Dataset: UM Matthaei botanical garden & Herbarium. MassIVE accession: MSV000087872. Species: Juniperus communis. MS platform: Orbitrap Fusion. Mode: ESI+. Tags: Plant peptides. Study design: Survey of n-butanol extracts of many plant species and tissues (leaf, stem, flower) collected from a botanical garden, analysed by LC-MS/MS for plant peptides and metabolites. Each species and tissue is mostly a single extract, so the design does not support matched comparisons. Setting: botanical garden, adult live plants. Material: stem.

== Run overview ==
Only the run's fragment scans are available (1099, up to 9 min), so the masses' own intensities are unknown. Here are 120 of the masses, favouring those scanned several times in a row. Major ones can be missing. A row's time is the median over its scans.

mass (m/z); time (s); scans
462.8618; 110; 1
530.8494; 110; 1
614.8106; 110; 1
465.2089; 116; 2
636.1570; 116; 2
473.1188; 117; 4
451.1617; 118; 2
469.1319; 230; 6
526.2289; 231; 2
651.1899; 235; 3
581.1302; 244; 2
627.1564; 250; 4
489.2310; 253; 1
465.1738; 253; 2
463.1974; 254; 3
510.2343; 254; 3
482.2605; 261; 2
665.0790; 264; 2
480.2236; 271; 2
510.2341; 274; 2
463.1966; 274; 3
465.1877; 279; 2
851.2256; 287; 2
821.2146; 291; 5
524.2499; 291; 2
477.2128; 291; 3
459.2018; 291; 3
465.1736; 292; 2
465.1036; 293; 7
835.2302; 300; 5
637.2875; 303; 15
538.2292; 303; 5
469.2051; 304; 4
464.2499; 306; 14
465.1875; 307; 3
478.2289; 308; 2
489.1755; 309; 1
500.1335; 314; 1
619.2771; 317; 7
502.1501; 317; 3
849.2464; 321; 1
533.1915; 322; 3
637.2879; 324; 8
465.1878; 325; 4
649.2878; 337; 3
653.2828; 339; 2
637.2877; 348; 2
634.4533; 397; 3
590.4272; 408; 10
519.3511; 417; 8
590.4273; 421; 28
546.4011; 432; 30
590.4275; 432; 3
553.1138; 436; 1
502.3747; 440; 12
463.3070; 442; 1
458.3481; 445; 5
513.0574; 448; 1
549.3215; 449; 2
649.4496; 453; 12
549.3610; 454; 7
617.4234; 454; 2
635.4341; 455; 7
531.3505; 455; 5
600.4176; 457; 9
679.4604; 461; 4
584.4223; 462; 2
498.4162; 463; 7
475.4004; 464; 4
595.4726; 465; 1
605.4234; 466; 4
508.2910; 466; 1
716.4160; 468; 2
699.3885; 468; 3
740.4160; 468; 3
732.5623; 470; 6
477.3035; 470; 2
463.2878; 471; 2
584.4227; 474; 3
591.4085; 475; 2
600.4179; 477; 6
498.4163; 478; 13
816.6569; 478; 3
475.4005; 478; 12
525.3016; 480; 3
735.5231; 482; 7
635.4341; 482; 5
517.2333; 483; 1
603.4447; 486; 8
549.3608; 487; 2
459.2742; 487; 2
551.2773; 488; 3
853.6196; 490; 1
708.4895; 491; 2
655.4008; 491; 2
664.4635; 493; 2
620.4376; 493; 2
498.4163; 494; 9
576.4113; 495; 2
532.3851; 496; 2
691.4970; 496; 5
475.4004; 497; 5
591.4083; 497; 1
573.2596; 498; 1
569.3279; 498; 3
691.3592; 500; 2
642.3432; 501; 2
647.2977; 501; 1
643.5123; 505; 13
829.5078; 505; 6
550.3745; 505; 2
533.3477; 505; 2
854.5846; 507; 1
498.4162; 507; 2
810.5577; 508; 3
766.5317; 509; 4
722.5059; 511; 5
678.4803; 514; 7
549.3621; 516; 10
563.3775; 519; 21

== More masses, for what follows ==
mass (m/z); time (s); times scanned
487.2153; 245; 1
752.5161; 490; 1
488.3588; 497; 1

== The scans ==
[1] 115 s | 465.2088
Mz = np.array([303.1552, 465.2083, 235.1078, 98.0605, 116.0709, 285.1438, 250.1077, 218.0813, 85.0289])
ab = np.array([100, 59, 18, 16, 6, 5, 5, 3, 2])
Tentatively COC1=C(NC(CCC(N)=O)COC2OC(CO)C(O)C(O)C2O)CC(O)(CO)CC1=O or a related isomer (C19H32N2O11, [M+H]+). Confidence 0.51.
Ranked candidates for C19H32N2O11 [M+H]+:
  COC1=C(NC(CCC(N)=O)COC2OC(CO)C(O)C(O)C2O)CC(O)(CO)CC1=O (0.38)
  COC1=C(NC(CCC(N)=O)COC2C(CO)OC(O)C(O)C2O)CC(O)(CO)CC1=O (0.18)
  COC1=C(NC(CO)CCC(N)=O)CC(CO)(OC2C(CO)OC(O)C(O)C2O)CC1=O (0.03)
  not listed (0.41)
Assigned peaks:
  465.2083: C19H33N2O11+ (precursor)
  303.1552: C13H23N2O6+
  285.1438: C13H21N2O5+
  250.1077: C13H16NO4+
  235.1078: C12H15N2O3+
  116.0709: C5H10NO2+
  98.0605: C5H8NO+

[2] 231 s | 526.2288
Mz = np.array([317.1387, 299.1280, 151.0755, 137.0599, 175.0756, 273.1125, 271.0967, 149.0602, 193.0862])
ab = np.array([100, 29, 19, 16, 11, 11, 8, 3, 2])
Tentatively 4,7'-Epoxy-3'-methoxy-4',5,9,9'-lignanetetrol 9'-glucoside, COc1cc(C2Oc3c(O)cc(CCCO)cc3C2COC2OC(CO)C(O)C(O)C2O)ccc1O or a related isomer (C25H32O11, [M+NH4]+). Confidence 0.52. Likely class: 2-arylbenzofuran flavonoids.
Ranked candidates for C25H32O11 [M+NH4]+:
  4,7'-Epoxy-3'-methoxy-4',5,9,9'-lignanetetrol 9'-glucoside, COc1cc(C2Oc3c(O)cc(CCCO)cc3C2COC2OC(CO)C(O)C(O)C2O)ccc1O (0.28)
  Massonianoside D, COc1cc(C2Oc3c(O)cc(CCCO)cc3C2CO)ccc1OC1OC(CO)C(O)C(O)C1O (0.04)
  not listed (0.68)
Assigned peaks:
  317.1387: C18H21O5+
  299.1280: C18H19O4+
  273.1125: C16H17O4+
  271.0967: C16H15O4+
  175.0756: C11H11O2+
  151.0755: C9H11O2+
  137.0599: C8H9O2+

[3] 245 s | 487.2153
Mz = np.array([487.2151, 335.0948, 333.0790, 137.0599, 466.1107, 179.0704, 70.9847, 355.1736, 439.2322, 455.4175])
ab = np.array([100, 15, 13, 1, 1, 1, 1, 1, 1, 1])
Tentatively C=CC(C)(CCC=C(C)CO)OC1OC(COC2OCC(O)C(O)C2O)C(O)C(O)C1O or a related isomer (C21H36O11, [M+Na]+). Confidence 0.51.
Ranked candidates for C21H36O11 [M+Na]+:
  C=CC(C)(CCC=C(C)CO)OC1OC(COC2OCC(O)C(O)C2O)C(O)C(O)C1O (0.15)
  not listed (0.85)
Assigned peaks:
  487.2151: C21H36NaO11+ (precursor)
  355.1736: C16H28NaO7+
  335.0948: C11H20NaO10+
  333.0790: C11H18NaO10+
  179.0704: C10H11O3+
  137.0599: C8H9O2+

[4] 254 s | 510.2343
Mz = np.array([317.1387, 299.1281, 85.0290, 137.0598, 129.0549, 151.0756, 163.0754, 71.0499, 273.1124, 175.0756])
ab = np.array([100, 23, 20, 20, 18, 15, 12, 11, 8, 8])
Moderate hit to Massonianoside B, COc1cc(C2Oc3c(O)cc(CCCO)cc3C2CO)ccc1OC1OC(C)C(O)C(O)C1O; C25H32O10 as [M+NH4]+. The formula is firmer than the structure.
Assigned peaks:
  317.1387: C18H21O5+
  299.1281: C18H19O4+
  273.1124: C16H17O4+
  175.0756: C11H11O2+
  163.0754: C10H11O2+
  151.0756: C9H11O2+
  137.0598: C8H9O2+
  129.0549: C6H9O3+
  85.0290: C4H5O2+
  71.0499: C4H7O+

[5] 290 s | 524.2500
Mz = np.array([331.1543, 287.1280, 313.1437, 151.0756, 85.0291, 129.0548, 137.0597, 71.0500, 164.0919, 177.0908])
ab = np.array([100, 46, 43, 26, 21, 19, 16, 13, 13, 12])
C26H34O10, [M+NH4]+: Icariside E4 or an isomer (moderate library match). COc1cc(C2Oc3c(OC)cc(CCCO)cc3C2CO)ccc1OC1OC(C)C(O)C(O)C1O. Compound class: 2-arylbenzofuran flavonoids.
Assigned peaks:
  331.1543: C19H23O5+
  313.1437: C19H21O4+
  287.1280: C17H19O4+
  177.0908: C11H13O2+
  164.0919: C6H14NO4+
  151.0756: C9H11O2+
  137.0597: C8H9O2+
  129.0548: C6H9O3+
  85.0291: C4H5O2+
  71.0500: C4H7O+

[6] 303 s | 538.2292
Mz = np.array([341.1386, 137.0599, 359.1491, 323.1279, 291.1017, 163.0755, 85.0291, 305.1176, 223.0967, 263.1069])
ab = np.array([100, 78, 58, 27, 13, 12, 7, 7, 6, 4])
Tentatively Matairesinoside, COc1cc(CC2COC(=O)C2Cc2ccc(OC3OC(CO)C(O)C(O)C3O)c(OC)c2)ccc1O or a related isomer (C26H32O11, [M+NH4]+). Confidence 0.53. Likely class: Lignan glycosides.
Assigned peaks:
  359.1491: C20H23O6+
  341.1386: C20H21O5+
  291.1017: C19H15O3+
  223.0967: C12H15O4+
  163.0755: C10H11O2+
  137.0599: C8H9O2+
  85.0291: C4H5O2+

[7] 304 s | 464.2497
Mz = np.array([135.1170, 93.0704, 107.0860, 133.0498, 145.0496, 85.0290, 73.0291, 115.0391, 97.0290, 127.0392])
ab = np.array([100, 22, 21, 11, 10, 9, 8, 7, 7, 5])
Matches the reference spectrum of [(1S,5R)-6,6-Dimethylbicyclo[3.1.1]hept-2-en-2-yl]methyl 6-O-alpha-L-arabinopyranosyl-beta-D-glucopyranoside. Formula C21H34O10, ion [M+NH4]+, structure CC1(C)C2CC=C(COC3OC(COC4OCC(O)C(O)C4O)C(O)C(O)C3O)C1C2. Isomers are not excluded.
Assigned peaks:
  145.0496: C6H9O4+
  135.1170: C10H15+
  133.0498: C5H9O4+
  127.0392: C6H7O3+
  115.0391: C5H7O3+
  107.0860: C8H11+
  97.0290: C5H5O2+
  93.0704: C7H9+
  85.0290: C4H5O2+
  73.0291: C3H5O2+

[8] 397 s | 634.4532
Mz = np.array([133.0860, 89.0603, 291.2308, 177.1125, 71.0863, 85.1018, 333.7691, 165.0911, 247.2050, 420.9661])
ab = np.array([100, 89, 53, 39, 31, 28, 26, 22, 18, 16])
[M+NH4]+ of C33H60O10. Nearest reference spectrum Nonoxynol-9, CCCCCCCCCc1ccc(OCCOCCOCCOCCOCCOCCOCCOCCOCCO)cc1; the fit is partial, so an isomer is as likely. Compound class: Benzenoids / Phenol ethers.
Assigned peaks:
  291.2308: C19H31O2+
  247.2050: C17H27O+
  177.1125: C8H17O4+
  165.0911: C10H13O2+
  133.0860: C6H13O3+
  89.0603: C4H9O2+
  85.1018: C6H13+
  71.0863: C5H11+

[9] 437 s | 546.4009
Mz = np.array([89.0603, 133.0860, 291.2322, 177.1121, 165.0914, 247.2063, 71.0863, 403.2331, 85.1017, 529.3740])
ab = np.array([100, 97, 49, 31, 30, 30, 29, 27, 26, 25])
Tentatively CCCCCCCCCc1ccc(OCCOCCOCCOCCOCCOCCOCCO)cc1 or a related isomer (C29H52O8, [M+NH4]+). Confidence 0.52.
Ranked candidates for C29H52O8 [M+NH4]+:
  CCCCCCCCCc1ccc(OCCOCCOCCOCCOCCOCCOCCO)cc1 (0.22)
  CCCCCCC(C)(C)c1ccc(OCCOCCOCCOCCOCCOCCOCCO)cc1 (0.18)
  not listed (0.60)
Assigned peaks:
  529.3740: C29H53O8+
  403.2331: C20H35O8+
  291.2322: C19H31O2+
  247.2063: C17H27O+
  165.0914: C10H13O2+
  85.1017: C6H13+
  71.0863: C5H11+

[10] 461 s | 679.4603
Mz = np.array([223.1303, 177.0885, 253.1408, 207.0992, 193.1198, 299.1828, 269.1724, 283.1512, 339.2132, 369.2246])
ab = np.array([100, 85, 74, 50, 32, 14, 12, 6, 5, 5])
[M+Na]+ of C33H68O12, probably PPG (11), CC(O)COC(C)COC(C)COC(C)COC(C)COC(C)COC(C)COC(C)COC(C)COC(C)COC(C)CO. Another ion of the same compound would help confirm this. Confidence 0.81.
Assigned peaks:
  299.1828: C14H28NaO5+
  269.1724: C13H26NaO4+

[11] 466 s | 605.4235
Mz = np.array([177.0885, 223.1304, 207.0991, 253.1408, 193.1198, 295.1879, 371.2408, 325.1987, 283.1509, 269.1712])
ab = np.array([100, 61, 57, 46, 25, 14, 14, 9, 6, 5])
Likely Polidocanol, CCCCCCCCCCCCOCCOCCOCCOCCOCCOCCOCCOCCOCCO or a close isomer (C30H62O10, [M+Na]+). Another ion of the same compound would help confirm this. Confidence 0.74.
Assigned peaks:
  371.2408: C18H36NaO6+
  269.1712: C13H26NaO4+

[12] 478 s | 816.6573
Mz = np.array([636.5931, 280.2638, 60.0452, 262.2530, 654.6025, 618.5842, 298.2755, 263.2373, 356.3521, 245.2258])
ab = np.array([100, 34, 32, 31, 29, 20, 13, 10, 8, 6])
A weak lead: HexCer 40:1;O4, C46H89NO10, [M+H]+. Confidence 0.67.
Assigned peaks:
  654.6025: C40H80NO5+
  636.5931: C40H78NO4+
  618.5842: C40H76NO3+
  356.3521: C22H46NO2+
  298.2755: C18H36NO2+
  280.2638: C18H34NO+
  263.2373: C18H31O+
  262.2530: C18H32N+
  245.2258: C18H29+
  60.0452: C2H6NO+

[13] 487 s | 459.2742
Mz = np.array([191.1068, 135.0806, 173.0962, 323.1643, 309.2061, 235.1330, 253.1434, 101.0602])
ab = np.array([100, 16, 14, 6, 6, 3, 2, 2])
[M+H]+ of C27H38O6, probably CCCCOCCOCC(O)COc1ccc(C(C)(C)c2ccc(OCC3CO3)cc2)cc1. Confidence 0.71. Likely class: Benzene and substituted derivatives.
Ranked candidates for C27H38O6 [M+H]+:
  CCCCOCCOCC(O)COc1ccc(C(C)(C)c2ccc(OCC3CO3)cc2)cc1 (0.71)
  not listed (0.29)
Assigned peaks:
  309.2061: C18H29O4+ from *C(C)(C)c1ccc(OCC(O)COCCOCCCC)cc1
  191.1068: C12H15O2+ from *C(C)(C)c1ccc(OCC2CO2)cc1
  173.0962: C12H13O+
  135.0806: C9H11O+

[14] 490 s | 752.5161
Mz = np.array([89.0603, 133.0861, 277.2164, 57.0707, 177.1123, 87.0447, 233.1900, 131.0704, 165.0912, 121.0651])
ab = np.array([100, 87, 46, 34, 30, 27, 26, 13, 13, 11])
[M+NH4]+ of C38H70O13, probably CC(C)(C)CC(C)(C)c1ccc(OCCOCCOCCOCCOCCOCCOCCOCCOCCOCCOCCOCCO)cc1. Confidence 0.73.
Ranked candidates for C38H70O13 [M+NH4]+:
  CC(C)(C)CC(C)(C)c1ccc(OCCOCCOCCOCCOCCOCCOCCOCCOCCOCCOCCOCCO)cc1 (0.73)
  CCCCCCCCc1ccc(OCCOCCOCCOCCOCCOCCOCCOCCOCCOCCOCCOCCO)cc1 (0.04)
  not listed (0.23)
Assigned peaks:
  277.2164: C18H29O2+ from *CCOCCOc1ccc(C(C)(C)CC(C)(C)C)cc1
  233.1900: C16H25O+ from *CCOc1ccc(C(C)(C)CC(C)(C)C)cc1
  177.1123: C8H17O4+ from *CCOCCOCCOCCO
  165.0912: C10H13O2+
  133.0861: C6H13O3+ from *CCOCCOCCO
  131.0704: C6H11O3+
  121.0651: C8H9O+
  89.0603: C4H9O2+ from *CCOCCO
  87.0447: C4H7O2+
  57.0707: C4H9+ from *C(C)(C)C

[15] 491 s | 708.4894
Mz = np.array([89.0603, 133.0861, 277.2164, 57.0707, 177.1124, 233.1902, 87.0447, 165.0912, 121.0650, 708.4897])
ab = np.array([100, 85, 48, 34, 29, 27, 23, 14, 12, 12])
[M+NH4]+ of C36H66O12; best candidate, uncertain: Octoxynol-11, CC(C)(C)CC(C)(C)c1ccc(OCCOCCOCCOCCOCCOCCOCCOCCOCCOCCOCCO)cc1. Confidence 0.65. Likely class: Benzene and substituted derivatives.
Ranked candidates for C36H66O12 [M+NH4]+:
  Octoxynol-11, CC(C)(C)CC(C)(C)c1ccc(OCCOCCOCCOCCOCCOCCOCCOCCOCCOCCOCCO)cc1 (0.65)
  CCCCCCCCc1ccc(OCCOCCOCCOCCOCCOCCOCCOCCOCCOCCOCCO)cc1 (0.03)
  not listed (0.32)
Assigned peaks:
  708.4897: C36H70NO12+ (precursor)
  277.2164: C18H29O2+
  233.1902: C16H25O+
  177.1124: C8H17O4+
  165.0912: C10H13O2+
  133.0861: C6H13O3+
  121.0650: C8H9O+
  89.0603: C4H9O2+
  87.0447: C4H7O2+
  57.0707: C4H9+

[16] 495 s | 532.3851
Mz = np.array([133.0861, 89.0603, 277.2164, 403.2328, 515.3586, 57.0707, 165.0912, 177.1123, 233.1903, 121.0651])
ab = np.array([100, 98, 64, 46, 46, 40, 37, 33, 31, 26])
[M+NH4]+ of C28H50O8, probably CC(C)(C)CC(C)(C)c1ccc(OCCOCCOCCOCCOCCOCCOCCO)cc1. Confidence 0.79. Likely class: Benzene and substituted derivatives.
Ranked candidates for C28H50O8 [M+NH4]+:
  CC(C)(C)CC(C)(C)c1ccc(OCCOCCOCCOCCOCCOCCOCCO)cc1 (0.79)
  not listed (0.21)
Assigned peaks:
  515.3586: C28H51O8+
  403.2328: C20H35O8+ from *c1ccc(OCCOCCOCCOCCOCCOCCOCCO)cc1
  277.2164: C18H29O2+ from *CCOCCOc1ccc(C(C)(C)CC(C)(C)C)cc1
  233.1903: C16H25O+ from *CCOc1ccc(C(C)(C)CC(C)(C)C)cc1
  165.0912: C10H13O2+
  121.0651: C8H9O+
  57.0707: C4H9+ from *C(C)(C)C

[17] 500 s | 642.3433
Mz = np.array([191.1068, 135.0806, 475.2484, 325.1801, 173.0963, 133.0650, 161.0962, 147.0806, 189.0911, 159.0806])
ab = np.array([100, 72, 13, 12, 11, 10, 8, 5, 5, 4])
[M+NH4]+ of C39H44O7, probably CC(C)(c1ccc(OCC(O)COc2ccc(C(C)(C)c3ccc(OCC4CO4)cc3)cc2)cc1)c1ccc(OCC2CO2)cc1. Confidence 0.70. Likely class: Benzene and substituted derivatives.
Ranked candidates for C39H44O7 [M+NH4]+:
  CC(C)(c1ccc(OCC(O)COc2ccc(C(C)(C)c3ccc(OCC4CO4)cc3)cc2)cc1)c1ccc(OCC2CO2)cc1 (0.70)
  not listed (0.30)
Assigned peaks:
  475.2484: C30H35O5+
  325.1801: C21H25O3+
  191.1068: C12H15O2+ from *C(C)(C)c1ccc(OCC2CO2)cc1
  189.0911: C12H13O2+
  173.0963: C12H13O+
  161.0962: C11H13O+
  159.0806: C11H11O+
  147.0806: C10H11O+
  135.0806: C9H11O+
  133.0650: C9H9O+

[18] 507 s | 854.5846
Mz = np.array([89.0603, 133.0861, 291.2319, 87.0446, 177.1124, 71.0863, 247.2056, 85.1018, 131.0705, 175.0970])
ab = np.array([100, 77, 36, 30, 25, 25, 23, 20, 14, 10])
Tentatively CCCCCCCCCc1ccc(OCCOCCOCCOCCOCCOCCOCCOCCOCCOCCOCCOCCOCCOCCO)cc1 or a related isomer (C43H80O15, [M+NH4]+). Confidence 0.52.
Ranked candidates for C43H80O15 [M+NH4]+:
  CCCCCCCCCc1ccc(OCCOCCOCCOCCOCCOCCOCCOCCOCCOCCOCCOCCOCCOCCO)cc1 (0.33)
  CCC(C)CCC(CC)c1ccc(OCCOCCOCCOCCOCCOCCOCCOCCOCCOCCOCCOCCOCCOCCO)cc1 (0.06)
  CCCCCCC(C)(C)c1ccc(OCCOCCOCCOCCOCCOCCOCCOCCOCCOCCOCCOCCOCCOCCO)cc1 (0.04)
  not listed (0.57)
Assigned peaks:
  291.2319: C19H31O2+
  247.2056: C17H27O+
  177.1124: C8H17O4+
  175.0970: C8H15O4+
  133.0861: C6H13O3+
  131.0705: C6H11O3+
  89.0603: C4H9O2+
  87.0446: C4H7O2+
  85.1018: C6H13+
  71.0863: C5H11+

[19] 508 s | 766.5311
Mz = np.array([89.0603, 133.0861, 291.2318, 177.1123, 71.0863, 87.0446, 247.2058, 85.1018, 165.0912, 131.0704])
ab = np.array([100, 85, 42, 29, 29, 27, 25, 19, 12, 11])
Tentatively CCCCCCCCCc1ccc(OCCOCCOCCOCCOCCOCCOCCOCCOCCOCCOCCOCCO)cc1 or a related isomer (C39H72O13, [M+NH4]+). Confidence 0.52.
Ranked candidates for C39H72O13 [M+NH4]+:
  CCCCCCCCCc1ccc(OCCOCCOCCOCCOCCOCCOCCOCCOCCOCCOCCOCCO)cc1 (0.33)
  CCCCCCC(C)(C)c1ccc(OCCOCCOCCOCCOCCOCCOCCOCCOCCOCCOCCOCCO)cc1 (0.04)
  not listed (0.63)
Assigned peaks:
  291.2318: C19H31O2+
  247.2058: C17H27O+
  177.1123: C8H17O4+
  165.0912: C10H13O2+
  133.0861: C6H13O3+
  131.0704: C6H11O3+
  89.0603: C4H9O2+
  87.0446: C4H7O2+
  85.1018: C6H13+
  71.0863: C5H11+

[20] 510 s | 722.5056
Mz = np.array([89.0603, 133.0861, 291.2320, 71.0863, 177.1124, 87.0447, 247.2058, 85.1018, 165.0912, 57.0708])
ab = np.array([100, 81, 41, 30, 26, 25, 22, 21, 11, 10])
Tentatively CCCCCCCCCc1ccc(OCCOCCOCCOCCOCCOCCOCCOCCOCCOCCOCCO)cc1 or a related isomer (C37H68O12, [M+NH4]+). Confidence 0.53.
Ranked candidates for C37H68O12 [M+NH4]+:
  CCCCCCCCCc1ccc(OCCOCCOCCOCCOCCOCCOCCOCCOCCOCCOCCO)cc1 (0.37)
  CCCCCCC(C)(C)c1ccc(OCCOCCOCCOCCOCCOCCOCCOCCOCCOCCOCCO)cc1 (0.11)
  CCC(C)CCC(CC)c1ccc(OCCOCCOCCOCCOCCOCCOCCOCCOCCOCCOCCO)cc1 (0.06)
  not listed (0.46)
Assigned peaks:
  291.2320: C19H31O2+
  247.2058: C17H27O+
  177.1124: C8H17O4+
  165.0912: C10H13O2+
  133.0861: C6H13O3+
  89.0603: C4H9O2+
  87.0447: C4H7O2+
  85.1018: C6H13+
  71.0863: C5H11+
  57.0708: C4H9+

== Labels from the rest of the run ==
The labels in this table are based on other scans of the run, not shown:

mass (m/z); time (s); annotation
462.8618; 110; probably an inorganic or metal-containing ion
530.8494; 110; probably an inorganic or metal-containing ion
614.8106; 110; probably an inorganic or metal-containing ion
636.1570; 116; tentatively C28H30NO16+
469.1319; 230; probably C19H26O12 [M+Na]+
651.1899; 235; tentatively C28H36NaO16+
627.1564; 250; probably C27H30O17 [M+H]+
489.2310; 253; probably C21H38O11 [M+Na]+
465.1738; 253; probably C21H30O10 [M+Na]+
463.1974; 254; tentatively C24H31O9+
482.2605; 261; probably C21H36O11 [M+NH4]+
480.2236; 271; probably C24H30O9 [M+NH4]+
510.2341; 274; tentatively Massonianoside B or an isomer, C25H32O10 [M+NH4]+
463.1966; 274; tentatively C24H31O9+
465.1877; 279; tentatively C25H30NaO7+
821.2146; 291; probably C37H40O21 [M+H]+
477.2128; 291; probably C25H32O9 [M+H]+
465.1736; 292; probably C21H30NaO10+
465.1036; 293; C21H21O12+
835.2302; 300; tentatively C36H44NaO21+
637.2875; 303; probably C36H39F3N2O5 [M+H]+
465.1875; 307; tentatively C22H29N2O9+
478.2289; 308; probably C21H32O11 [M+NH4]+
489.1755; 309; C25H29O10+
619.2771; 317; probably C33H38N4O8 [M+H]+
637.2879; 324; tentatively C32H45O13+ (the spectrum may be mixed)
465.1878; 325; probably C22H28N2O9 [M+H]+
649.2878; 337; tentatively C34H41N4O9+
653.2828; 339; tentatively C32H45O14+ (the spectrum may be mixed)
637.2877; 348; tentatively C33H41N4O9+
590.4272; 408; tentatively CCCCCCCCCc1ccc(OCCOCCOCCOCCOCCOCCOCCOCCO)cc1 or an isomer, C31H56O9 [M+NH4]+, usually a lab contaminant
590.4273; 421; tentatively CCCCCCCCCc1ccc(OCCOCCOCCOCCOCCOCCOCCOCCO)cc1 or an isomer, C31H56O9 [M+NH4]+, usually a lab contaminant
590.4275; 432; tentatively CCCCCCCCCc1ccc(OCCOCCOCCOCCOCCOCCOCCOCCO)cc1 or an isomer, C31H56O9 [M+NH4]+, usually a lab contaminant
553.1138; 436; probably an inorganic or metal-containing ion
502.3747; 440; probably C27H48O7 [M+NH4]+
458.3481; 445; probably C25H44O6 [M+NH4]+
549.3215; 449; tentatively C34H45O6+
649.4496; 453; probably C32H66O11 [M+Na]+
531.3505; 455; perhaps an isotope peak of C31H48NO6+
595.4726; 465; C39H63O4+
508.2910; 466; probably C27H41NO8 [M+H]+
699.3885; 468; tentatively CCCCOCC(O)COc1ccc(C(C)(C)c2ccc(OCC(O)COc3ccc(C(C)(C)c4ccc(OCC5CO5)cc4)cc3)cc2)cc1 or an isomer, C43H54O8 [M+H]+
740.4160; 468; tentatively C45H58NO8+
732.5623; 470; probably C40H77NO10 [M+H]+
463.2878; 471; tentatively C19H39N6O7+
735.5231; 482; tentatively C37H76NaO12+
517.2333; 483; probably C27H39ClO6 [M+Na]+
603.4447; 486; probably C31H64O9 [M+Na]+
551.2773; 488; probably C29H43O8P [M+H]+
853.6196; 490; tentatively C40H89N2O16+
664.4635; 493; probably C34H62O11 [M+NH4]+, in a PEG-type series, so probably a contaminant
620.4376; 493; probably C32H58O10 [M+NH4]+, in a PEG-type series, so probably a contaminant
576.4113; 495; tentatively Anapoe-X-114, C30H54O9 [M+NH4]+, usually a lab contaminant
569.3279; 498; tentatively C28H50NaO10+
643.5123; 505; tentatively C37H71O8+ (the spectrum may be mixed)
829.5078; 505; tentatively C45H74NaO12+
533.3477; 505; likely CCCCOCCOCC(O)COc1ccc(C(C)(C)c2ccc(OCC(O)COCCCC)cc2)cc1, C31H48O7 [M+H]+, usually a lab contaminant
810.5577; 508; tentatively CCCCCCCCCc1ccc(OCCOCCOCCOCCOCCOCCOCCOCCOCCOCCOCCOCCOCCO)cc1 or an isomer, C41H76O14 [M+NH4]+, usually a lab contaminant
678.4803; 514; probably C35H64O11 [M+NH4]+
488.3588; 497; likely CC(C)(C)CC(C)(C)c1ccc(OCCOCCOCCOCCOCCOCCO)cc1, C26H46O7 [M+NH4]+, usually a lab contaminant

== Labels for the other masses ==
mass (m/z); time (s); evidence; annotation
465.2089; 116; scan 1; tentatively COC1=C(NC(CCC(N)=O)COC2OC(CO)C(O)C(O)C2O)CC(O)(CO)CC1=O or an isomer, C19H32N2O11 [M+H]+
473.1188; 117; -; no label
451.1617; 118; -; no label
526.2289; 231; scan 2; tentatively 4,7'-Epoxy-3'-methoxy-4',5,9,9'-lignanetetrol 9'-glucoside or an isomer, C25H32O11 [M+NH4]+
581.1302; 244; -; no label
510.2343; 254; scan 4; tentatively Massonianoside B or an isomer, C25H32O10 [M+NH4]+
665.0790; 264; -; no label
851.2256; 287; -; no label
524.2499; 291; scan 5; tentatively Icariside E4 or an isomer, C26H34O10 [M+NH4]+
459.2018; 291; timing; probably [M+H-H2O]+ of the molecule that gives 477.2128 (C25H32O9)
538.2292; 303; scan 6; tentatively Matairesinoside or an isomer, C26H32O11 [M+NH4]+
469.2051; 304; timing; probably [M+Na]+ of the molecule that gives 464.2499 (C21H34O10)
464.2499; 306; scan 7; putatively [(1S,5R)-6,6-Dimethylbicyclo[3.1.1]hept-2-en-2-yl]methyl 6-O-alpha-L-arabinopyranosyl-beta-D-glucopyranoside or an isomer, C21H34O10 [M+NH4]+
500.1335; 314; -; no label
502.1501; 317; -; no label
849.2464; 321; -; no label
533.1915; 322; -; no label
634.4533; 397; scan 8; tentatively Nonoxynol-9 or an isomer, C33H60O10 [M+NH4]+, usually a lab contaminant
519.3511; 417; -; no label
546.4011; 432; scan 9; tentatively CCCCCCCCCc1ccc(OCCOCCOCCOCCOCCOCCOCCO)cc1 or an isomer, C29H52O8 [M+NH4]+, usually a lab contaminant
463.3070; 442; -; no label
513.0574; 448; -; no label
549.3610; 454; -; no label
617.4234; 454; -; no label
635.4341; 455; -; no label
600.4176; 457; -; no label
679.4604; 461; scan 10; likely PPG (11), C33H68O12 [M+Na]+, usually a lab contaminant
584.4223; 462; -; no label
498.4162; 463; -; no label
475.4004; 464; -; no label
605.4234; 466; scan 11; likely Polidocanol or an isomer, C30H62O10 [M+Na]+, usually a lab contaminant
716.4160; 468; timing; probably [M+NH4]+ of the molecule that gives 699.3885 (C43H54O8)
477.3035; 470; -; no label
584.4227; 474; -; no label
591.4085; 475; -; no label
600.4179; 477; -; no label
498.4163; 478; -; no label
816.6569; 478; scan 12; tentatively HexCer 40:1;O4, C46H89NO10 [M+H]+
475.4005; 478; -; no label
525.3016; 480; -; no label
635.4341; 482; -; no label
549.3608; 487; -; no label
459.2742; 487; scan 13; likely CCCCOCCOCC(O)COc1ccc(C(C)(C)c2ccc(OCC3CO3)cc2)cc1, C27H38O6 [M+H]+, usually a lab contaminant
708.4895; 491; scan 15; tentatively Octoxynol-11, C36H66O12 [M+NH4]+, usually a lab contaminant
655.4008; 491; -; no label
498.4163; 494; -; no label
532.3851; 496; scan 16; likely CC(C)(C)CC(C)(C)c1ccc(OCCOCCOCCOCCOCCOCCOCCO)cc1, C28H50O8 [M+NH4]+, usually a lab contaminant
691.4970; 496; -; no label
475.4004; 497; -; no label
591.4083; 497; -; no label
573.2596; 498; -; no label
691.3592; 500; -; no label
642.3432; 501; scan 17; likely CC(C)(c1ccc(OCC(O)COc2ccc(C(C)(C)c3ccc(OCC4CO4)cc3)cc2)cc1)c1ccc(OCC2CO2)cc1, C39H44O7 [M+NH4]+, usually a lab contaminant
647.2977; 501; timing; probably [M+Na]+ of the molecule that gives 642.3432 (C39H44O7), usually a lab contaminant
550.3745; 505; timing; probably [M+NH4]+ of the molecule that gives 533.3477 (C31H48O7), usually a lab contaminant
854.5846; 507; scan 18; tentatively CCCCCCCCCc1ccc(OCCOCCOCCOCCOCCOCCOCCOCCOCCOCCOCCOCCOCCOCCO)cc1 or an isomer, C43H80O15 [M+NH4]+, usually a lab contaminant
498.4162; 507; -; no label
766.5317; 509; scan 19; tentatively CCCCCCCCCc1ccc(OCCOCCOCCOCCOCCOCCOCCOCCOCCOCCOCCOCCO)cc1 or an isomer, C39H72O13 [M+NH4]+, usually a lab contaminant
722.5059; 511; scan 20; tentatively CCCCCCCCCc1ccc(OCCOCCOCCOCCOCCOCCOCCOCCOCCOCCOCCO)cc1 or an isomer, C37H68O12 [M+NH4]+, usually a lab contaminant
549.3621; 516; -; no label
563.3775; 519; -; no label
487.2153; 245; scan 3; tentatively C=CC(C)(CCC=C(C)CO)OC1OC(COC2OCC(O)C(O)C2O)C(O)C(O)C1O or an isomer, C21H36O11 [M+Na]+
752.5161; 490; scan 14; likely CC(C)(C)CC(C)(C)c1ccc(OCCOCCOCCOCCOCCOCCOCCOCCOCCOCCOCCOCCO)cc1, C38H70O13 [M+NH4]+, usually a lab contaminant

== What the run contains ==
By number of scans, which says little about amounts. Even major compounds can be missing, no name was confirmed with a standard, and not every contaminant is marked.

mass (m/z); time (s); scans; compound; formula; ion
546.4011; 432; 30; tentatively CCCCCCCCCc1ccc(OCCOCCOCCOCCOCCOCCOCCO)cc1 or an isomer, usually a lab contaminant; C29H52O8; [M+NH4]+
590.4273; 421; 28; tentatively CCCCCCCCCc1ccc(OCCOCCOCCOCCOCCOCCOCCOCCO)cc1 or an isomer, usually a lab contaminant; C31H56O9; [M+NH4]+
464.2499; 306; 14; putatively [(1S,5R)-6,6-Dimethylbicyclo[3.1.1]hept-2-en-2-yl]methyl 6-O-alpha-L-arabinopyranosyl-beta-D-glucopyranoside or an isomer; C21H34O10; [M+NH4]+
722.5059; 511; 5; tentatively CCCCCCCCCc1ccc(OCCOCCOCCOCCOCCOCCOCCOCCOCCOCCOCCO)cc1 or an isomer, usually a lab contaminant; C37H68O12; [M+NH4]+
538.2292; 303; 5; tentatively Matairesinoside or an isomer; C26H32O11; [M+NH4]+
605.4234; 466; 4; likely Polidocanol or an isomer, usually a lab contaminant; C30H62O10; [M+Na]+
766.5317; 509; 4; tentatively CCCCCCCCCc1ccc(OCCOCCOCCOCCOCCOCCOCCOCCOCCOCCOCCOCCO)cc1 or an isomer, usually a lab contaminant; C39H72O13; [M+NH4]+
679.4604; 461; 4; likely PPG (11), usually a lab contaminant; C33H68O12; [M+Na]+
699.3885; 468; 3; tentatively CCCCOCC(O)COc1ccc(C(C)(C)c2ccc(OCC(O)COc3ccc(C(C)(C)c4ccc(OCC5CO5)cc4)cc3)cc2)cc1 or an isomer; C43H54O8; [M+H]+
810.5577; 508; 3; tentatively CCCCCCCCCc1ccc(OCCOCCOCCOCCOCCOCCOCCOCCOCCOCCOCCOCCOCCO)cc1 or an isomer, usually a lab contaminant; C41H76O14; [M+NH4]+
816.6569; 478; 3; tentatively HexCer 40:1;O4; C46H89NO10; [M+H]+
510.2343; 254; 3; tentatively Massonianoside B or an isomer; C25H32O10; [M+NH4]+
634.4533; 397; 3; tentatively Nonoxynol-9 or an isomer, usually a lab contaminant; C33H60O10; [M+NH4]+
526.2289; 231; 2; tentatively 4,7'-Epoxy-3'-methoxy-4',5,9,9'-lignanetetrol 9'-glucoside or an isomer; C25H32O11; [M+NH4]+
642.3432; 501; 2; likely CC(C)(c1ccc(OCC(O)COc2ccc(C(C)(C)c3ccc(OCC4CO4)cc3)cc2)cc1)c1ccc(OCC2CO2)cc1, usually a lab contaminant; C39H44O7; [M+NH4]+
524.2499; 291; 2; tentatively Icariside E4 or an isomer; C26H34O10; [M+NH4]+
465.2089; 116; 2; tentatively COC1=C(NC(CCC(N)=O)COC2OC(CO)C(O)C(O)C2O)CC(O)(CO)CC1=O or an isomer; C19H32N2O11; [M+H]+
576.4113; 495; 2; tentatively Anapoe-X-114, usually a lab contaminant; C30H54O9; [M+NH4]+
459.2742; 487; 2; likely CCCCOCCOCC(O)COc1ccc(C(C)(C)c2ccc(OCC3CO3)cc2)cc1, usually a lab contaminant; C27H38O6; [M+H]+
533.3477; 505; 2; likely CCCCOCCOCC(O)COc1ccc(C(C)(C)c2ccc(OCC(O)COCCCC)cc2)cc1, usually a lab contaminant; C31H48O7; [M+H]+
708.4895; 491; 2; tentatively Octoxynol-11, usually a lab contaminant; C36H66O12; [M+NH4]+
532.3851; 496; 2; likely CC(C)(C)CC(C)(C)c1ccc(OCCOCCOCCOCCOCCOCCOCCO)cc1, usually a lab contaminant; C28H50O8; [M+NH4]+
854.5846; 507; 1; tentatively CCCCCCCCCc1ccc(OCCOCCOCCOCCOCCOCCOCCOCCOCCOCCOCCOCCOCCOCCO)cc1 or an isomer, usually a lab contaminant; C43H80O15; [M+NH4]+
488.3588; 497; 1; likely CC(C)(C)CC(C)(C)c1ccc(OCCOCCOCCOCCOCCOCCO)cc1, usually a lab contaminant; C26H46O7; [M+NH4]+
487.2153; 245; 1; tentatively C=CC(C)(CCC=C(C)CO)OC1OC(COC2OCC(O)C(O)C2O)C(O)C(O)C1O or an isomer; C21H36O11; [M+Na]+
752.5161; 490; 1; likely CC(C)(C)CC(C)(C)c1ccc(OCCOCCOCCOCCOCCOCCOCCOCCOCCOCCOCCOCCO)cc1, usually a lab contaminant; C38H70O13; [M+NH4]+